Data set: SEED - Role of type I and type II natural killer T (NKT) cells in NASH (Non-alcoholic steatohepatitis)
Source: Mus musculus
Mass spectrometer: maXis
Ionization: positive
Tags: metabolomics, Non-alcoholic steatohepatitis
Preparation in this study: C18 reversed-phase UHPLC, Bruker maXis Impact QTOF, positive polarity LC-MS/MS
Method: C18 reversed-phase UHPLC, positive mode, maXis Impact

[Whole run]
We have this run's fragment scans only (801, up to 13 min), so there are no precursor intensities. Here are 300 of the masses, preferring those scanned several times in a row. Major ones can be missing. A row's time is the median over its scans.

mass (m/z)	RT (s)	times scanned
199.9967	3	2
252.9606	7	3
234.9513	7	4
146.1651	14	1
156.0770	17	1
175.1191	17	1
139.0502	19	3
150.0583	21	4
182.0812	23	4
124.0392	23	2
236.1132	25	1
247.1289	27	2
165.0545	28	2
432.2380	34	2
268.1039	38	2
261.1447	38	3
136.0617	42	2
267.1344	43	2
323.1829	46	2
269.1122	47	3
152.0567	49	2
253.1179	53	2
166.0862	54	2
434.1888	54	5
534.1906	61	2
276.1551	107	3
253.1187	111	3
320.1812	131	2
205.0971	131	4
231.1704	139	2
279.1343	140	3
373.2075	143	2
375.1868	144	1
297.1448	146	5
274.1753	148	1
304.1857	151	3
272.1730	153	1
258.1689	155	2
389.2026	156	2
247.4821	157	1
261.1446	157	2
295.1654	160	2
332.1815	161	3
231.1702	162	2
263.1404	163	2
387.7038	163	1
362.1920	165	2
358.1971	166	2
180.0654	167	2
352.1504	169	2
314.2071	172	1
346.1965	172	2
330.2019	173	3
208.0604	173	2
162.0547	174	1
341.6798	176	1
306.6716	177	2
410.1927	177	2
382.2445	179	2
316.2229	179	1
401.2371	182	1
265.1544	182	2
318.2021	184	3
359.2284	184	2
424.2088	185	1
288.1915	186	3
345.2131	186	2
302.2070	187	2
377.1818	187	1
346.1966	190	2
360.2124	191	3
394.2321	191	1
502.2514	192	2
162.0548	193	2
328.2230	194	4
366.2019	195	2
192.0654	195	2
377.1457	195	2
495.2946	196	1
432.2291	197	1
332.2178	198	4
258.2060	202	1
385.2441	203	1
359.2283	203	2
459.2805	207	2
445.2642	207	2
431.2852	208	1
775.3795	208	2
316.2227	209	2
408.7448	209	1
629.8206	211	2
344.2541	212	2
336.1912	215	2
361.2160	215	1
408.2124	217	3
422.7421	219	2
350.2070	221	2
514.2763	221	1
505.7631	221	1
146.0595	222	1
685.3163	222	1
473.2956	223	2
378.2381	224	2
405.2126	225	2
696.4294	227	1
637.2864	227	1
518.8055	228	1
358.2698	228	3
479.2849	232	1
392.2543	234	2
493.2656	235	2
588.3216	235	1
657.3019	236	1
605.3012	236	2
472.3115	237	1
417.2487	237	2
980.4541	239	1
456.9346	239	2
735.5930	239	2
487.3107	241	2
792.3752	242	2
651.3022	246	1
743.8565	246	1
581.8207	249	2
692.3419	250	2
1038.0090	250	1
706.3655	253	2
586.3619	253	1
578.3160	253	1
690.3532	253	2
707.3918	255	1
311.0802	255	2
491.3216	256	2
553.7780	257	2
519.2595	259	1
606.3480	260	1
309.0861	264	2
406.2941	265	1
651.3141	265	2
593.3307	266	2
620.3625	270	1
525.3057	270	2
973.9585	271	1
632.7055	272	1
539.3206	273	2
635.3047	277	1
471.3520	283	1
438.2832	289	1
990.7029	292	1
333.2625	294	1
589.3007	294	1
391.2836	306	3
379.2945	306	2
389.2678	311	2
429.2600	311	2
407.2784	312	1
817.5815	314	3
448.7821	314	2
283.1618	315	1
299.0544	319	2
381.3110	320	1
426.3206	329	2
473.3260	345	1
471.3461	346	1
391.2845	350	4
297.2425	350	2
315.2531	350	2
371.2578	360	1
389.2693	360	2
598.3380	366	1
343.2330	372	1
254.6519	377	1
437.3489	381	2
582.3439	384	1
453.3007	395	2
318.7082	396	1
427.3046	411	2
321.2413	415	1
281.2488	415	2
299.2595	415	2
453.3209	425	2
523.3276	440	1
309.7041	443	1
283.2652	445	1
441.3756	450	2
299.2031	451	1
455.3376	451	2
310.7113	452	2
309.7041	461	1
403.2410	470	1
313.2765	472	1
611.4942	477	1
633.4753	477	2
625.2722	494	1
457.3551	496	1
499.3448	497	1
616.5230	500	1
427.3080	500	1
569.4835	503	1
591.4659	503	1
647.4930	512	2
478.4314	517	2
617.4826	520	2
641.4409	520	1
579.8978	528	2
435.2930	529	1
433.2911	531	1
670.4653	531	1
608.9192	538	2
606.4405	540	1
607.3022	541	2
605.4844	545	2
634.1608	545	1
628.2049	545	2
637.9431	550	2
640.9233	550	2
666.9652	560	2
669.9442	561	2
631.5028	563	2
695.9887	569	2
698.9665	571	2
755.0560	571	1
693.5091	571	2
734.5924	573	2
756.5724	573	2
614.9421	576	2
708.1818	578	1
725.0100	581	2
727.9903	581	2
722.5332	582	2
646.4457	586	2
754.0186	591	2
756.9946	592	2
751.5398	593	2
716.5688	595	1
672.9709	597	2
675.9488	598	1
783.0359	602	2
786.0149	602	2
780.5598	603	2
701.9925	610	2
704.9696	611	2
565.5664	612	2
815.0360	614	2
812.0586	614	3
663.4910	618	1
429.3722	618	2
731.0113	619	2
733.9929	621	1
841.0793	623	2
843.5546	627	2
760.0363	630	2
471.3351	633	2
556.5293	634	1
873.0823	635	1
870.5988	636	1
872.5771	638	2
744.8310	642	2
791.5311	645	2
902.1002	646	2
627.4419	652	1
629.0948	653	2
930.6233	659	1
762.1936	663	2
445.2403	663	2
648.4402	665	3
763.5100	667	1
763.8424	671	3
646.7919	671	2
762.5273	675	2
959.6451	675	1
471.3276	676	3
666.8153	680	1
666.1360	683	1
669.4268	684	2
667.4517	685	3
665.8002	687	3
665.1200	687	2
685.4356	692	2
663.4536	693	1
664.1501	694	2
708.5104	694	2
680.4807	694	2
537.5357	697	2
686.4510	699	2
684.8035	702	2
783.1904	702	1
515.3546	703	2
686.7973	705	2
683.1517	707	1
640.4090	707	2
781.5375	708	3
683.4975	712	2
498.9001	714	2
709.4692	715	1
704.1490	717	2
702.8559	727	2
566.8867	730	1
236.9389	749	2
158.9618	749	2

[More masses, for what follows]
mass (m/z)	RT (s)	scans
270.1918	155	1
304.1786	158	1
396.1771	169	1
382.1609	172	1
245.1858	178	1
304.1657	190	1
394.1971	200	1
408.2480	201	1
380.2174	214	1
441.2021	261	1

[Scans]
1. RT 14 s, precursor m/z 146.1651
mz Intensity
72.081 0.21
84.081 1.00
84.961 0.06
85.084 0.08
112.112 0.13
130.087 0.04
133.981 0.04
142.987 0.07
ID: Likely spermidine, NCCCCNCCCN (C7H19N3, [M+H]+). Some main peaks are unassigned, so the spectrum may be mixed.

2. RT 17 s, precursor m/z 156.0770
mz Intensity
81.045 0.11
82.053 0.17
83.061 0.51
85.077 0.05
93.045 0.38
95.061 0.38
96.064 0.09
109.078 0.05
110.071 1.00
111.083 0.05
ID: Neutral formula C6H9N3O2 ([M+H]+); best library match histidine, SMILES NC(Cc1cnc[nH]1)C(=O)O. Compound class: Organic acids and derivatives / Carboxylic acids and derivatives.
Peak formulas, by exact mass:
81.045: C4H5N2+ (loss of C2H5NO2)
83.061: C4H7N2+ (loss of C2H3NO2)
93.045: C5H5N2+ (loss of CH5NO2)
95.061: C5H7N2+ (loss of CH3NO2)
110.071: C5H8N3+ histidine immonium

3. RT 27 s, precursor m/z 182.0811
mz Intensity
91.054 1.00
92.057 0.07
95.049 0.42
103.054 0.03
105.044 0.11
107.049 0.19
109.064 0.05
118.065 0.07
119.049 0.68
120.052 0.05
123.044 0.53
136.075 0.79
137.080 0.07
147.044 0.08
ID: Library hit: Tyrosine; C9H11NO3; [M+H]+; NC(Cc1ccc(O)cc1)C(=O)O. Compound class: Organic acids and derivatives / Carboxylic acids and derivatives.
Peak formulas, by exact mass:
91.054: C7H7+ benzyl/tropylium
95.049: C6H7O+ (loss of C3H5NO2)
103.054: C8H7+ (loss of CH5NO3)
107.049: C7H7O+ hydroxybenzyl
109.064: C7H9O+ (loss of C2H3NO2)
118.065: C8H8N+ (loss of CH2O2 + H2O)
119.049: C8H7O+ (loss of CH5NO2)
123.044: C7H7O2+ (loss of C2H5NO)
136.075: C8H10NO+ tyrosine immonium
147.044: C9H7O2+ (loss of H2O + NH3)

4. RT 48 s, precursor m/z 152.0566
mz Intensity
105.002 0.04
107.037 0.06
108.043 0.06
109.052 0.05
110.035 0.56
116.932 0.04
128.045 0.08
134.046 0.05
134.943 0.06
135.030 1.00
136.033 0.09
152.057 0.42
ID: Putatively guanine (C5H5N5O, [M+H]+): Nc1nc(=O)c2[nH]cnc2[nH]1. Belongs to Organoheterocyclic compounds / Imidazopyrimidines.
Peak formulas, by exact mass:
109.052: C4H5N4+ (loss of HNCO)
110.035: C4H4N3O+ (loss of CH2N2)
134.046: C5H4N5+ (loss of H2O)
135.030: C5H3N4O+ (loss of NH3)
152.057: precursor

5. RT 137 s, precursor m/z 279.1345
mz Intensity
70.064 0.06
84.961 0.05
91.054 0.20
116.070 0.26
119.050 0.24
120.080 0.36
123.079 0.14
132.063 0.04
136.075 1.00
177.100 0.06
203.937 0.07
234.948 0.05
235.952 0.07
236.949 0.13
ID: Formula C14H18N2O4, ion [M+H]+. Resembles tyrosyl-proline (NC(Cc1ccc(O)cc1)C(=O)N1CCCC1C(=O)O) but not peak for peak; possibly an isomer. Compound class: Organic acids and derivatives > Carboxylic acids and derivatives.
Peak formulas, by exact mass:
70.064: C4H8N+
91.054: C7H7+ (loss of C7H12N2O4)
116.070: C5H10NO2+ (loss of C9H9NO2)
119.050: C8H7O+ (loss of C6H12N2O3)
136.075: C8H10NO+ (loss of C6H9NO3)

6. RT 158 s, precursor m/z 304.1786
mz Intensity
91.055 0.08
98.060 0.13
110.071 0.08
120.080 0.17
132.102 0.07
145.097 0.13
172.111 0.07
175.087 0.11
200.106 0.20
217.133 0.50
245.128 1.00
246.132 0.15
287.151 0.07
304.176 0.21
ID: [M+H]+ of C15H21N5O2; probably N=C(N)NCCCC1NC(=O)C(Cc2ccccc2)NC1=O or a near isomer. Estimated probability 0.73. Class: Carboxylic acids and derivatives.
Peak formulas, by exact mass:
91.055: C7H7+
98.060: C5H8NO+
110.071: C5H8N3+ (loss of C10H14N2O2)
132.102: C6H14NO2+ (loss of C9H8N4)
145.097: C6H13N2O2+ (loss of C9H9N3)
172.111: C12H14N+ (loss of C3H8N4O2)
175.087: C10H11N2O+ (loss of C5H11N3O)
200.106: C13H14NO+ (loss of C2H8N4O)
217.133: C13H17N2O+ (loss of C2H5N3O)
245.128: C14H17N2O2+ (loss of CH5N3)
287.151: C15H19N4O2+ (loss of NH3)
304.176: precursor

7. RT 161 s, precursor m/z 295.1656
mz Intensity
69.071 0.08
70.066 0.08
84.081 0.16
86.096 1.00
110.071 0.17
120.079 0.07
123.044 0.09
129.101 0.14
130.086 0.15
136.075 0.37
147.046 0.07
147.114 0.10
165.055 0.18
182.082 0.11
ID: Tentatively H-Leu-Tyr-OH, CC(C)CC(N)C(=O)NC(Cc1ccc(O)cc1)C(=O)O or a related isomer (C15H22N2O4, [M+H]+). Estimated probability 0.54. Class: Carboxylic acids and derivatives.
Peak formulas, by exact mass:
69.071: C5H9+
84.081: C5H10N+
86.096: C5H12N+
123.044: C7H7O2+ (loss of C8H16N2O2)
129.101: C6H13N2O+ (loss of C9H10O3)
130.086: C6H12NO2+ (loss of C9H11NO2)
136.075: C8H10NO+ (loss of C7H13NO3)
147.114: C6H15N2O2+ (loss of C9H8O2)
165.055: C9H9O3+ (loss of C6H14N2O)
182.082: C9H12NO3+ (loss of C6H11NO)

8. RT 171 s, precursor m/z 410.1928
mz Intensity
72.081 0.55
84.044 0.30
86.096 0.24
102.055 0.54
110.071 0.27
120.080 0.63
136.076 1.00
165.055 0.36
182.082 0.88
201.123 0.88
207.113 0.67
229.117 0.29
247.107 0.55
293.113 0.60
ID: Tentatively Glu-Val-Tyr, CC(C)C(NC(=O)C(N)CCC(=O)O)C(=O)NC(Cc1ccc(O)cc1)C(=O)O or a related isomer (C19H27N3O7, [M+H]+). Estimated probability 0.52.
Possible structures for C19H27N3O7 [M+H]+ (probability):
Glu-Val-Tyr, CC(C)C(NC(=O)C(N)CCC(=O)O)C(=O)NC(Cc1ccc(O)cc1)C(=O)O, p=0.08
Val-Glu-Tyr, CC(C)C(N)C(=O)NC(CCC(=O)O)C(=O)NC(Cc1ccc(O)cc1)C(=O)O, p=0.05
other, p=0.87
Peak formulas, by exact mass:
72.081: C4H10N+
84.044: C4H6NO+
86.096: C5H12N+
102.055: C4H8NO2+
110.071: C5H8N3+
136.076: C8H10NO+
165.055: C9H9O3+
182.082: C9H12NO3+
201.123: C9H17N2O3+
207.113: C11H15N2O2+
229.117: C10H17N2O4+ (loss of C9H11NO3)
247.107: C13H15N2O3+ (loss of C6H13NO4)
293.113: C14H17N2O5+ (loss of C5H11NO2)

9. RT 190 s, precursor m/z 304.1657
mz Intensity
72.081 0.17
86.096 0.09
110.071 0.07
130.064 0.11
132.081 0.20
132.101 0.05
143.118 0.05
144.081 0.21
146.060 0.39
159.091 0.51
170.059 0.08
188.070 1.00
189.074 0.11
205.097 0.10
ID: Level 3: C16H21N3O3 | [M+H]+ | Val-trp or isomer | CC(C)C(N)C(=O)NC(Cc1c[nH]c2ccccc12)C(=O)O. Class: Carboxylic acids and derivatives.
Peak formulas, by exact mass:
72.081: C4H10N+
86.096: C5H12N+
110.071: C5H8N3+ (loss of C11H14O3)
130.064: C9H8N+ (loss of C7H14N2O3)
132.081: C9H10N+ (loss of C7H12N2O3)
143.118: C7H15N2O+ (loss of C9H7NO2)
144.081: C10H10N+ (loss of C6H12N2O3)
146.060: C9H8NO+ (loss of C7H14N2O2)
159.091: C10H11N2+ (loss of C6H11NO3)
170.059: C11H8NO+ (loss of C5H14N2O2)
188.070: C11H10NO2+ (loss of C5H12N2O)
205.097: C11H13N2O2+ (loss of C5H9NO)

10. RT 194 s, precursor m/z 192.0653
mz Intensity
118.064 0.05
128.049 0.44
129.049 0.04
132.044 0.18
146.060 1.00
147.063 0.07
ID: Level 2: (2-oxo-2,3-dihydro-1H-indol-3-yl)acetic acid | C10H9NO3 | [M+H]+ | O=C(O)CC1C(=O)Nc2ccccc21 Alternative with the same formula: 2-oxo-1,2,3,4-tetrahydroquinoline-4-carboxylic acid (O=C1CC(C(=O)O)c2ccccc2N1). (Organoheterocyclic compounds / Indoles and derivatives).
Peak formulas, by exact mass:
118.064: C8H8N+ (loss of C2H2O3)
128.049: C9H6N+ (loss of CH2O2 + H2O)
132.044: C8H6NO+ (loss of C2H4O2)
146.060: C9H8NO+ (loss of CH2O2)

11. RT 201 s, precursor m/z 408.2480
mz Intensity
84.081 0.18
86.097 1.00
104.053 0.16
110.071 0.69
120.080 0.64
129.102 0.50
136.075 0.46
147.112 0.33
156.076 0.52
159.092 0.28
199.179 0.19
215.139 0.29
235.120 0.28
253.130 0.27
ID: Tentatively Leu-Leu-Tyr, CC(C)CC(N)C(=O)NC(CC(C)C)C(=O)NC(Cc1ccc(O)cc1)C(=O)O or a related isomer (C21H33N3O5, [M+H]+). This scan alone may not settle the call. Estimated probability 0.52.
Peak formulas, by exact mass:
84.081: C5H10N+
86.097: C5H12N+
110.071: C5H8N3+
129.102: C6H13N2O+
136.075: C8H10NO+
147.112: C6H15N2O2+
156.076: C6H10N3O2+
159.092: C10H11N2+
199.179: C11H23N2O+
215.139: C10H19N2O3+ (loss of C11H15NO2)
235.120: C13H17NO3+•
253.130: C13H19NO4+•

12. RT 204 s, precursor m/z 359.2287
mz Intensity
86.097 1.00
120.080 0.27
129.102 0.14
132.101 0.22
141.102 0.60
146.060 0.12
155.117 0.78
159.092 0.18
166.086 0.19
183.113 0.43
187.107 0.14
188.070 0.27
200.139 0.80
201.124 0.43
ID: Tentatively Asn-Ile-Leu, CCC(C)C(NC(=O)C(N)CC(N)=O)C(=O)NC(CC(C)C)C(=O)O or a related isomer (C16H30N4O5, [M+H]+). Estimated probability 0.52. Class: Polypeptides.
Peak formulas, by exact mass:
86.097: C5H12N+
129.102: C6H13N2O+
132.101: C6H14NO2+
141.102: C7H13N2O+
146.060: C9H8NO+
155.117: C8H15N2O+
159.092: C10H11N2+
166.086: C9H12NO2+ (loss of C7H19N3O3)
183.113: C9H15N2O2+ (loss of C7H16N2O3)
187.107: C8H15N2O3+ (loss of C8H16N2O2)
188.070: C11H10NO2+
200.139: C9H18N3O2+ (loss of C7H13NO3)
201.124: C9H17N2O3+ (loss of C7H14N2O2)

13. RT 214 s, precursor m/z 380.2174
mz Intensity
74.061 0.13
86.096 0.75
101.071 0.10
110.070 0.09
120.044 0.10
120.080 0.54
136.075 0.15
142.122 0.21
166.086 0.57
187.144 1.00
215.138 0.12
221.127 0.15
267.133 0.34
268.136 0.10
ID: Tentatively Thr-Ile-Phe, CCC(C)C(NC(=O)C(N)C(C)O)C(=O)NC(Cc1ccccc1)C(=O)O or a related isomer (C19H29N3O5, [M+H]+). Estimated probability 0.52. Class: Polypeptides.
Peak formulas, by exact mass:
74.061: C3H8NO+
86.096: C5H12N+
101.071: C4H9N2O+
110.070: C5H8N3+
120.044: C7H6NO+
136.075: C8H10NO+
142.122: C8H16NO+
166.086: C9H12NO2+
187.144: C9H19N2O2+ (loss of C10H11NO3)
215.138: C10H19N2O3+ (loss of C9H11NO2)
221.127: C12H17N2O2+ (loss of C7H13NO3)
267.133: C13H19N2O4+ (loss of C6H11NO)

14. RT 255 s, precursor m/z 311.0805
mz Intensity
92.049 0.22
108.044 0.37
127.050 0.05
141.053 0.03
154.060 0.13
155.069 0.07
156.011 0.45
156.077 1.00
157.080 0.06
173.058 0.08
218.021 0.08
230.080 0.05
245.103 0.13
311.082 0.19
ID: Sulfadimethoxine, C12H14N4O4S, [M+H]+, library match (level 2). SMILES n1c(NS(=O)(=O)c2ccc(N)cc2)cc(OC)nc1OC The spectrum does not separate it from Sulfadoxine (COc1ncnc(NS(=O)(=O)c2ccc(N)cc2)c1OC). Compound class: Benzenoids / Benzene and substituted derivatives.
Peak formulas, by exact mass:
92.049: C6H6N+
108.044: C6H6NO+
127.050: C5H7N2O2+ (loss of C7H8N2O2S)
154.060: C6H8N3O2+ (loss of C6H7NO2S)
155.069: C8H11O3+ (loss of C4H4N4OS)
156.011: C6H6NO2S+ (loss of C6H9N3O2)
156.077: C6H10N3O2+ (loss of C6H5NO2S)
245.103: C12H13N4O2+ (loss of H2O2S)
311.082: precursor

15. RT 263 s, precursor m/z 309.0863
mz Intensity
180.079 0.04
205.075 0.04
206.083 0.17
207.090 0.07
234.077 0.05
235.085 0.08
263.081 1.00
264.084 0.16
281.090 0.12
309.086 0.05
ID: Likely Flazin, O=C(O)c1cc2c([nH]c3ccccc32)c(-c2ccc(CO)o2)n1 (C17H12N2O4, [M+H]+). Estimated probability 0.81. Class: Harmala alkaloids.
Possible structures for C17H12N2O4 [M+H]+ (probability):
Flazin, O=C(O)c1cc2c([nH]c3ccccc32)c(-c2ccc(CO)o2)n1, p=0.81
other, p=0.19
Peak formulas, by exact mass:
205.075: C14H9N2+ (loss of C3H4O4)
206.083: C14H10N2+•
207.090: C14H11N2+ (loss of C3H2O4)
235.085: C15H11N2O+ (loss of C2H2O3)
263.081: C16H11N2O2+ (loss of CH2O2)
281.090: C16H13N2O3+ (loss of CO)
309.086: precursor

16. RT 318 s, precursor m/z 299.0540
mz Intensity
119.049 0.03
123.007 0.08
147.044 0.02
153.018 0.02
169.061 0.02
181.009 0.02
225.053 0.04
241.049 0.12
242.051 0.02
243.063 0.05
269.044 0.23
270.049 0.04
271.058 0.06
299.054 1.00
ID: Tentatively Irilone, O=c1c(-c2ccc(O)cc2)coc2cc3c(c(O)c12)OCO3 (C16H10O6, [M+H]+). Estimated probability 0.66. Class: Isoflavonoids.
Possible structures for C16H10O6 [M+H]+ (probability):
Irilone, O=c1c(-c2ccc(O)cc2)coc2cc3c(c(O)c12)OCO3, p=0.66
8,9-dihydroxy-7-phenyl-[1,3]dioxolo[4,5-g]chromen-6-one, O=c1oc2cc3c(c(O)c2c(O)c1-c1ccccc1)OCO3, p=0.03
other, p=0.31
Peak formulas, by exact mass:
119.049: C8H7O+ (loss of C8H4O5)
147.044: C9H7O2+ (loss of C7H4O4)
153.018: C7H5O4+ (loss of C9H6O2)
225.053: C14H9O3+ (loss of C2H2O3)
241.049: C14H9O4+ (loss of C2H2O2)
243.063: C14H11O4+ (loss of C2O2)
269.044: C15H9O5+ (loss of CH2O)
271.058: C15H11O5+ (loss of CO)
299.054: precursor

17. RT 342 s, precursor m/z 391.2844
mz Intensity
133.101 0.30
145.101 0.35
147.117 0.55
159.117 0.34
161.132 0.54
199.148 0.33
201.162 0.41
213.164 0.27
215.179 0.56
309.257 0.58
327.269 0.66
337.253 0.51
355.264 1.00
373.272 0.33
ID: [M+H]+ of 12-Ketolithocholic acid (C24H38O4); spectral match. CC(CCC(=O)O)C1CCC2C3CCC4CC(O)CCC4(C)C3CC(=O)C12C. (Lipids and lipid-like molecules > Steroids and steroid derivatives).
Peak formulas, by exact mass:
133.101: C10H13+
145.101: C11H13+
147.117: C11H15+
159.117: C12H15+
161.132: C12H17+
199.148: C15H19+ (loss of C9H20O4)
201.162: C15H21+ (loss of C9H18O4)
213.164: C16H21+ (loss of C8H18O4)
215.179: C16H23+ (loss of C8H16O4)
309.257: C23H33+
327.269: C23H35O+ (loss of CH2O2 + H2O)
337.253: C24H33O+ (loss of 3 H2O)
355.264: C24H35O2+ (loss of 2 H2O)
373.272: C24H37O3+ (loss of H2O)

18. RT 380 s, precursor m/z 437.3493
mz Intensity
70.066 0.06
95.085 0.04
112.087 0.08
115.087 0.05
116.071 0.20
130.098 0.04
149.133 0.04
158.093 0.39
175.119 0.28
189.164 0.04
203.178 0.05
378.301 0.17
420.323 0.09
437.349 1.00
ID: Likely the lipid FA 18:2 amide of arginine (C24H44N4O3, [M+H]+). Estimated probability 0.77.
Peak formulas, by exact mass:
70.066: C4H8N+
95.085: C7H11+
112.087: C5H10N3+
115.087: C5H11N2O+
116.071: C5H10NO2+
130.098: C5H12N3O+
149.133: C11H17+
158.093: C6H12N3O2+
175.119: C6H15N4O2+
189.164: C14H21+
203.178: C15H23+
378.301: C23H40NO3+ (loss of CH5N3)
420.323: C24H42N3O3+ (loss of NH3)
437.349: precursor

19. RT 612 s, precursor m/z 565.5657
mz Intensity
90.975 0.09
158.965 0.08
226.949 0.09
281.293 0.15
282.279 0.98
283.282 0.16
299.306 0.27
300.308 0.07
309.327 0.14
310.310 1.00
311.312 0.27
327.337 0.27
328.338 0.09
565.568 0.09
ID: [M+H]+ of C36H72N2O2; probably N-[2-(hexadecanoylamino)ethyl]octadecanamide, CCCCCCCCCCCCCCCCCC(=O)NCCNC(=O)CCCCCCCCCCCCCCC or a near isomer. Estimated probability 0.72.
Peak formulas, by exact mass:
281.293: C18H37N2+
282.279: C18H36NO+
299.306: C18H39N2O+
309.327: C20H41N2+
310.310: C20H40NO+
327.337: C20H43N2O+
565.568: precursor

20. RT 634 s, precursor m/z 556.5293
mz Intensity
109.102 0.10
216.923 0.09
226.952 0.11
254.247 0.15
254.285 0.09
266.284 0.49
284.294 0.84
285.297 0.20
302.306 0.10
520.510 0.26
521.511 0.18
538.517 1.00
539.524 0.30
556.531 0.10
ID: Likely the lipid Cer 34:0;O3 (C34H69NO4, [M+H]+). Estimated probability 0.85.
Peak formulas, by exact mass:
109.102: C8H13+
254.247: C16H32NO+
254.285: C17H36N+
266.284: C18H36N+
284.294: C18H38NO+
302.306: C18H40NO2+
520.510: C34H66NO2+ (loss of 2 H2O)
538.517: C34H68NO3+ (loss of H2O)
556.531: precursor

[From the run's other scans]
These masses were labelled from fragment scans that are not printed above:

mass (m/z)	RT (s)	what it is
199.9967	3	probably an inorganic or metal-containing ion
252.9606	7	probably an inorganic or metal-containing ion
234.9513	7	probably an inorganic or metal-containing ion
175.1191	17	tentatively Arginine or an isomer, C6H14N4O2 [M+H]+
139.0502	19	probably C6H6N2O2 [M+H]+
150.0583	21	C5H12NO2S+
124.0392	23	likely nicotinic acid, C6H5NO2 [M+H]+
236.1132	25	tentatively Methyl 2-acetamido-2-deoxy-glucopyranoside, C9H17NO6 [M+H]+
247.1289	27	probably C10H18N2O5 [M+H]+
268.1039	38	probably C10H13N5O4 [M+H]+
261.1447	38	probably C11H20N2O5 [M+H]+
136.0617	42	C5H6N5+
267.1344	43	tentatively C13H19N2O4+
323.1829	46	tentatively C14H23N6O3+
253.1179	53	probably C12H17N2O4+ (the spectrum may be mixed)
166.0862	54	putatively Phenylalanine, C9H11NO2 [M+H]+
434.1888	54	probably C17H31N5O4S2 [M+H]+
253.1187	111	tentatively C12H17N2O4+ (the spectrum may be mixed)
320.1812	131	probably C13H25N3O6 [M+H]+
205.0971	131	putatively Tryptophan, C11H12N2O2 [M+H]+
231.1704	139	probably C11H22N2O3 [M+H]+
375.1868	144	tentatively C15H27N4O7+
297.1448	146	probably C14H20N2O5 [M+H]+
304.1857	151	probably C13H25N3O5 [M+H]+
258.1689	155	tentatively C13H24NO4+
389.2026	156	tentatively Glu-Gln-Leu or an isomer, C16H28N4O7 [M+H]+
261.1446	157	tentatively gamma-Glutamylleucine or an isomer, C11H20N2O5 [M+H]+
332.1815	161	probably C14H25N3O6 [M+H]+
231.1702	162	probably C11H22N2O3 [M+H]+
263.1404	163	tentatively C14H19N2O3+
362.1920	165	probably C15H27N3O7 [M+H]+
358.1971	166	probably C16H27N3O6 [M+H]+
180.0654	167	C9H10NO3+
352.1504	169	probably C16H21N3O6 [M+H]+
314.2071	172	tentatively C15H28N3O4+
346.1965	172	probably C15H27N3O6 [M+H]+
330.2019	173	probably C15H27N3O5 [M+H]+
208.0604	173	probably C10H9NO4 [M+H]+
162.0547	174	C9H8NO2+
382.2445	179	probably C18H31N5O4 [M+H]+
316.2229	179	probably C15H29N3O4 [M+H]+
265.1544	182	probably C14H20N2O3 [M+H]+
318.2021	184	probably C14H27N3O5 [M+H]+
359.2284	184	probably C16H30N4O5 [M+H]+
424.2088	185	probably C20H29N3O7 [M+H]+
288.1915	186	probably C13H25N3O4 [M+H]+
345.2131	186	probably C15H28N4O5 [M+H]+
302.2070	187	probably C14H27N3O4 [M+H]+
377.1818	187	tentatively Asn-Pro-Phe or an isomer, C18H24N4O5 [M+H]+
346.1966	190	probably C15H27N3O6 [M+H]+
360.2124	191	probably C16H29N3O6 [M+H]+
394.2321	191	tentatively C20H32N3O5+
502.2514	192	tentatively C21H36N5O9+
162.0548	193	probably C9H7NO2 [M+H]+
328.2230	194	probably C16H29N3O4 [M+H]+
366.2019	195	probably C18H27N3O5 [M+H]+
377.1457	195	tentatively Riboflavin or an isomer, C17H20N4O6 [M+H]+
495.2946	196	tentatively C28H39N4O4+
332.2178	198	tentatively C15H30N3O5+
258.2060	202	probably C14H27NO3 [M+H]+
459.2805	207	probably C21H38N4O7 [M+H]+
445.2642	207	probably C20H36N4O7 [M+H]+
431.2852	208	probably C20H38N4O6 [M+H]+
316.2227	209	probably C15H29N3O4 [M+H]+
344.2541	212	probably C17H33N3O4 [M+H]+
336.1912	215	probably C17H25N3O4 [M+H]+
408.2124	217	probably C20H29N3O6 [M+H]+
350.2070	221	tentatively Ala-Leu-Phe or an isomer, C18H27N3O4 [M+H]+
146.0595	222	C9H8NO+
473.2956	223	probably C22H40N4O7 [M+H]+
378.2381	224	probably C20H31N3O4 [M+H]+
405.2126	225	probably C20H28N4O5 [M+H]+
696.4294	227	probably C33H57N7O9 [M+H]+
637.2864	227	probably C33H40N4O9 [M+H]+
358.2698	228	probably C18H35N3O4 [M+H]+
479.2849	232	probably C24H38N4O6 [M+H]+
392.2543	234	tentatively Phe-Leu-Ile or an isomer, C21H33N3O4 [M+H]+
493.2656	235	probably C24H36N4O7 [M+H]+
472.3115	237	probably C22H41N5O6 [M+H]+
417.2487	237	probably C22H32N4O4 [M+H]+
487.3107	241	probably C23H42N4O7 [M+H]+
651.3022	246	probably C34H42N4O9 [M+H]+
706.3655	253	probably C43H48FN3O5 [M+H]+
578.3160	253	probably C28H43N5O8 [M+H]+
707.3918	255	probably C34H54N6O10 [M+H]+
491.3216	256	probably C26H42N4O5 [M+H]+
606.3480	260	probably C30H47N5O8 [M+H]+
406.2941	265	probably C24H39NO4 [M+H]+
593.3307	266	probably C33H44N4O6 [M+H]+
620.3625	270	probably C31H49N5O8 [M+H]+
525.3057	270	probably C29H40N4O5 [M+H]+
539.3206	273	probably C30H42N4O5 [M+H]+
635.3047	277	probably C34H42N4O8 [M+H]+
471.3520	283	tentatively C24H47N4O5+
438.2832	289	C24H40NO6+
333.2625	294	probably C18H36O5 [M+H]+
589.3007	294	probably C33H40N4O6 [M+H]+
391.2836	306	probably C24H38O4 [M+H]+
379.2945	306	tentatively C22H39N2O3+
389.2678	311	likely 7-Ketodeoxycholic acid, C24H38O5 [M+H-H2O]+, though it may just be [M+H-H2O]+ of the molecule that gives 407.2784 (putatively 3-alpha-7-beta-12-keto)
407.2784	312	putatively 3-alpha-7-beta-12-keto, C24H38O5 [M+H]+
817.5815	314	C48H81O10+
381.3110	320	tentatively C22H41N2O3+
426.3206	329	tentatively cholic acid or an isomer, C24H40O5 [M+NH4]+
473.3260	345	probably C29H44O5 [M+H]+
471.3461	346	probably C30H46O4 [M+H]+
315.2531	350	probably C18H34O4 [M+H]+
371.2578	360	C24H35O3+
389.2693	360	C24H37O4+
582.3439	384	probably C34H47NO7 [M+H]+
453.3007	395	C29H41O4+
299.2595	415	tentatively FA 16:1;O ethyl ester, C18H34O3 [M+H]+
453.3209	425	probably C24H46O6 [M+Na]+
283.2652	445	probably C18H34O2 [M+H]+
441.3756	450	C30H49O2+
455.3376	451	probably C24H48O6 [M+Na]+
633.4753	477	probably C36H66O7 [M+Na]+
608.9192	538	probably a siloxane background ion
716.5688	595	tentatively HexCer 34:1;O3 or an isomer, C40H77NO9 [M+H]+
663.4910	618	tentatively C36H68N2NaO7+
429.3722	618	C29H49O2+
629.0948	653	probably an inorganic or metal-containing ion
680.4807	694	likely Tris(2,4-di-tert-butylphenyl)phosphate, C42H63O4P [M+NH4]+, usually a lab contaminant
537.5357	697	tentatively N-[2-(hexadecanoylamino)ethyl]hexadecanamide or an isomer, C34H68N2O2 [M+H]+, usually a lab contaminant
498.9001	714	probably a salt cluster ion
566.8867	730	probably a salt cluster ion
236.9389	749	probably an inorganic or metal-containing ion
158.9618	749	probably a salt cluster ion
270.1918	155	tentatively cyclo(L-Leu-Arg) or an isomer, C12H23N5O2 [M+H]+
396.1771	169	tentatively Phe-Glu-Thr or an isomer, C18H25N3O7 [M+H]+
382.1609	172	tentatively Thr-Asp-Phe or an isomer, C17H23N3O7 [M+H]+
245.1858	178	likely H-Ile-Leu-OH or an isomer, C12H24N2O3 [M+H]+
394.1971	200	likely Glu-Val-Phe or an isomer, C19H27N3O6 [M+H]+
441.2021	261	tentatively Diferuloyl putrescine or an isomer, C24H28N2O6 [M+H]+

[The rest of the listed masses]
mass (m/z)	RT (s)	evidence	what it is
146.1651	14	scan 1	likely spermidine, C7H19N3 [M+H]+ (the spectrum may be mixed)
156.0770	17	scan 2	putatively histidine, C6H9N3O2 [M+H]+
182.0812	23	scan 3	putatively Tyrosine, C9H11NO3 [M+H]+
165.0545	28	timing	probably [M+H-NH3]+ of the molecule that gives 182.0812 (putatively Tyrosine)
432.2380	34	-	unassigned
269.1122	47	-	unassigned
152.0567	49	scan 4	putatively guanine, C5H5N5O [M+H]+
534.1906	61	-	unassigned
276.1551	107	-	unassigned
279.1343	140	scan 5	tentatively tyrosyl-proline or an isomer, C14H18N2O4 [M+H]+
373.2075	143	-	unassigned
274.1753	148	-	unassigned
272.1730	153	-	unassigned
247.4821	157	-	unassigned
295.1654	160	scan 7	tentatively H-Leu-Tyr-OH or an isomer, C15H22N2O4 [M+H]+
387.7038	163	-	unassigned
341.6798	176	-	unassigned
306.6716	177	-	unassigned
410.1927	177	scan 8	tentatively Glu-Val-Tyr or an isomer, C19H27N3O7 [M+H]+
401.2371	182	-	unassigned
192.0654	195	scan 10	putatively (2-oxo-2,3-dihydro-1H-indol-3-yl)acetic acid or an isomer, C10H9NO3 [M+H]+
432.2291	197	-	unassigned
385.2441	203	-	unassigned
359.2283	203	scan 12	tentatively Asn-Ile-Leu or an isomer, C16H30N4O5 [M+H]+
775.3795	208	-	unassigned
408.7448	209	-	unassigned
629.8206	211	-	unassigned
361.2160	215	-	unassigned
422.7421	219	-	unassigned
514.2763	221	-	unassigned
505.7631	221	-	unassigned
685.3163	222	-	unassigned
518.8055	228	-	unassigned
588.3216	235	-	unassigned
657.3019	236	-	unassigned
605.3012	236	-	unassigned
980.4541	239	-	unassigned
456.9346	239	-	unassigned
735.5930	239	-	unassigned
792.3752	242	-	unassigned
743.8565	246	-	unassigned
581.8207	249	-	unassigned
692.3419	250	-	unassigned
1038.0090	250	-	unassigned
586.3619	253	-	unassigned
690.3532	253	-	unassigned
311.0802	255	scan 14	putatively Sulfadimethoxine or an isomer, C12H14N4O4S [M+H]+, often an added standard
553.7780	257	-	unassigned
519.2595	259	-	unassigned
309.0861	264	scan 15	likely Flazin, C17H12N2O4 [M+H]+
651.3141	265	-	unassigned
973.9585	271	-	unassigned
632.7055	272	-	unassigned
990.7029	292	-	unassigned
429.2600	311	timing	probably [M+Na]+ of the molecule that gives 407.2784 (putatively 3-alpha-7-beta-12-keto)
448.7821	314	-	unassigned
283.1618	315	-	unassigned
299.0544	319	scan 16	tentatively Irilone, C16H10O6 [M+H]+
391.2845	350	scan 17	putatively 12-Ketolithocholic acid, C24H38O4 [M+H]+
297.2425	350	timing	probably [M+H-H2O]+ of the molecule that gives 315.2531 (C18H34O4)
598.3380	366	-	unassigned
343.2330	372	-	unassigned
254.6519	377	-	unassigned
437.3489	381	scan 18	likely FA 18:2 amide of arginine, C24H44N4O3 [M+H]+
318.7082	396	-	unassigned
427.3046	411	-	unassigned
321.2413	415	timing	probably [M+Na]+ of the molecule that gives 299.2595 (tentatively FA 16:1;O ethyl ester)
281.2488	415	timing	probably [M+H-H2O]+ of the molecule that gives 299.2595 (tentatively FA 16:1;O ethyl ester)
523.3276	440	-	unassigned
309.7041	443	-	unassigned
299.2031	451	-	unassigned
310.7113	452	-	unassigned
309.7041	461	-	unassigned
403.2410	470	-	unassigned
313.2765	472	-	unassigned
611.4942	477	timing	probably [M+H]+ of the molecule that gives 633.4753 (C36H66O7)
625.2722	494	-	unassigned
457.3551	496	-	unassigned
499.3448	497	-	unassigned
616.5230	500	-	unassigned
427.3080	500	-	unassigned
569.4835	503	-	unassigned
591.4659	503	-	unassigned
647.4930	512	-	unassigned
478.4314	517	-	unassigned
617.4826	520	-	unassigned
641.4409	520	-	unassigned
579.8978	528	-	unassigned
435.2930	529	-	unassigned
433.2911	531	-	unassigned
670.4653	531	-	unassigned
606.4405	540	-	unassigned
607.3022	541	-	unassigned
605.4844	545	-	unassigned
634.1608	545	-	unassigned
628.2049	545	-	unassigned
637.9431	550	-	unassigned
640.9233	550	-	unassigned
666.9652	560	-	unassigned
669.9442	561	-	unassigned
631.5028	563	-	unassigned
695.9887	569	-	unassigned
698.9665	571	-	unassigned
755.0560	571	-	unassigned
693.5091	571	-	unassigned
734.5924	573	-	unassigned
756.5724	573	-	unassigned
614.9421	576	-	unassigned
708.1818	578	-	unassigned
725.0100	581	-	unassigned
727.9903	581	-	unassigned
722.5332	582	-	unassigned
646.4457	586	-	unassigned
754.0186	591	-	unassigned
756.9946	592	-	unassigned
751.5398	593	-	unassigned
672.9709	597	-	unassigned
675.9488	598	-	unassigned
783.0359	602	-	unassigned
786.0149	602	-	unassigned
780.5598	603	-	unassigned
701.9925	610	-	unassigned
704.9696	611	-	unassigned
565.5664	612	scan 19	likely N-[2-(hexadecanoylamino)ethyl]octadecanamide or an isomer, C36H72N2O2 [M+H]+, usually a lab contaminant
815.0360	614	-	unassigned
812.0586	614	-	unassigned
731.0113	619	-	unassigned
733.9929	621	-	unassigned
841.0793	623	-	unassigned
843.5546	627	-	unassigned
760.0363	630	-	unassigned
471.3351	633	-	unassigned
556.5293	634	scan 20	likely Cer 34:0;O3, C34H69NO4 [M+H]+
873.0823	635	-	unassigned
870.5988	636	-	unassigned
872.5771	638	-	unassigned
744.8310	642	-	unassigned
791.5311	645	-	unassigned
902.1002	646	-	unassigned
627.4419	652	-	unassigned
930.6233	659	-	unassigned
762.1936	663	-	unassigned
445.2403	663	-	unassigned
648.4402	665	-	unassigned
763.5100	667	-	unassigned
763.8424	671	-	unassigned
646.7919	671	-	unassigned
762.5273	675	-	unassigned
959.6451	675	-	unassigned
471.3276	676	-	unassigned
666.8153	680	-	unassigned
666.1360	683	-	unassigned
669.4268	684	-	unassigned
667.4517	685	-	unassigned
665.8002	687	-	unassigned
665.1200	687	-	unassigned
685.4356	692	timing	probably [M+Na]+ of the molecule that gives 680.4807 (likely Tris(2,4-di-tert-butylphenyl)phosphate), usually a lab contaminant
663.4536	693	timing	probably [M+H]+ of the molecule that gives 680.4807 (likely Tris(2,4-di-tert-butylphenyl)phosphate), usually a lab contaminant
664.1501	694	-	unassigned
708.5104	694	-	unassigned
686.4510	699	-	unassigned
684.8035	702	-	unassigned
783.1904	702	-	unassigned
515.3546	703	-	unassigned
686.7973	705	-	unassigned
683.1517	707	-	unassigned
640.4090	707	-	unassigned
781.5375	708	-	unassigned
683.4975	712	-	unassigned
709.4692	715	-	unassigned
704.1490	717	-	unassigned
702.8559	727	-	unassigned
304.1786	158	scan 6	likely N=C(N)NCCCC1NC(=O)C(Cc2ccccc2)NC1=O or an isomer, C15H21N5O2 [M+H]+
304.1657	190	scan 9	tentatively Val-trp or an isomer, C16H21N3O3 [M+H]+
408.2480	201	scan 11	tentatively Leu-Leu-Tyr or an isomer, C21H33N3O5 [M+H]+
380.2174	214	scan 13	tentatively Thr-Ile-Phe or an isomer, C19H29N3O5 [M+H]+

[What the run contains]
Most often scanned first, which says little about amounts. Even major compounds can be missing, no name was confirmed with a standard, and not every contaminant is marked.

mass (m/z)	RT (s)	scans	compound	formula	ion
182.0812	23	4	putatively Tyrosine	C9H11NO3	[M+H]+
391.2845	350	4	putatively 12-Ketolithocholic acid	C24H38O4	[M+H]+
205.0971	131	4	putatively Tryptophan	C11H12N2O2	[M+H]+
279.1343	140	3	tentatively tyrosyl-proline or an isomer	C14H18N2O4	[M+H]+
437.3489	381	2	likely FA 18:2 amide of arginine	C24H44N4O3	[M+H]+
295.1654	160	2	tentatively H-Leu-Tyr-OH or an isomer	C15H22N2O4	[M+H]+
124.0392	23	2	likely nicotinic acid	C6H5NO2	[M+H]+
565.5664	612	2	likely N-[2-(hexadecanoylamino)ethyl]octadecanamide or an isomer, usually a lab contaminant	C36H72N2O2	[M+H]+
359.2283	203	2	tentatively Asn-Ile-Leu or an isomer	C16H30N4O5	[M+H]+
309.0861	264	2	likely Flazin	C17H12N2O4	[M+H]+
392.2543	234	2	tentatively Phe-Leu-Ile or an isomer	C21H33N3O4	[M+H]+
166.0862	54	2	putatively Phenylalanine	C9H11NO2	[M+H]+
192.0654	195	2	putatively (2-oxo-2,3-dihydro-1H-indol-3-yl)acetic acid or an isomer	C10H9NO3	[M+H]+
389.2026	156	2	tentatively Glu-Gln-Leu or an isomer	C16H28N4O7	[M+H]+
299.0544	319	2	tentatively Irilone	C16H10O6	[M+H]+
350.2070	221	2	tentatively Ala-Leu-Phe or an isomer	C18H27N3O4	[M+H]+
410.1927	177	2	tentatively Glu-Val-Tyr or an isomer	C19H27N3O7	[M+H]+
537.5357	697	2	tentatively N-[2-(hexadecanoylamino)ethyl]hexadecanamide or an isomer, usually a lab contaminant	C34H68N2O2	[M+H]+
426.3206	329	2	tentatively cholic acid or an isomer	C24H40O5	[M+NH4]+
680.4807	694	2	likely Tris(2,4-di-tert-butylphenyl)phosphate, usually a lab contaminant	C42H63O4P	[M+NH4]+
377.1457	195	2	tentatively Riboflavin or an isomer	C17H20N4O6	[M+H]+
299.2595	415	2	tentatively FA 16:1;O ethyl ester	C18H34O3	[M+H]+
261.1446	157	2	tentatively gamma-Glutamylleucine or an isomer	C11H20N2O5	[M+H]+
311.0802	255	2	putatively Sulfadimethoxine or an isomer, often an added standard	C12H14N4O4S	[M+H]+
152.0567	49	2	putatively guanine	C5H5N5O	[M+H]+
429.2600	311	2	putatively 3-alpha-7-beta-12-keto	C24H38O5	probably [M+Na]+
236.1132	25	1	tentatively Methyl 2-acetamido-2-deoxy-glucopyranoside	C9H17NO6	[M+H]+
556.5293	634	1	likely Cer 34:0;O3	C34H69NO4	[M+H]+
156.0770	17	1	putatively histidine	C6H9N3O2	[M+H]+
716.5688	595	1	tentatively HexCer 34:1;O3 or an isomer	C40H77NO9	[M+H]+
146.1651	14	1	likely spermidine (the spectrum may be mixed)	C7H19N3	[M+H]+
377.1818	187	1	tentatively Asn-Pro-Phe or an isomer	C18H24N4O5	[M+H]+
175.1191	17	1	tentatively Arginine or an isomer	C6H14N4O2	[M+H]+
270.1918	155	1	tentatively cyclo(L-Leu-Arg) or an isomer	C12H23N5O2	[M+H]+
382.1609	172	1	tentatively Thr-Asp-Phe or an isomer	C17H23N3O7	[M+H]+
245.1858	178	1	likely H-Ile-Leu-OH or an isomer	C12H24N2O3	[M+H]+
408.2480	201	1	tentatively Leu-Leu-Tyr or an isomer	C21H33N3O5	[M+H]+
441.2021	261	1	tentatively Diferuloyl putrescine or an isomer	C24H28N2O6	[M+H]+
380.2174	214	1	tentatively Thr-Ile-Phe or an isomer	C19H29N3O5	[M+H]+
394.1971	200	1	likely Glu-Val-Phe or an isomer	C19H27N3O6	[M+H]+
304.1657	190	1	tentatively Val-trp or an isomer	C16H21N3O3	[M+H]+
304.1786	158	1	likely N=C(N)NCCCC1NC(=O)C(Cc2ccccc2)NC1=O or an isomer	C15H21N5O2	[M+H]+
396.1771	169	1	tentatively Phe-Glu-Thr or an isomer	C18H25N3O7	[M+H]+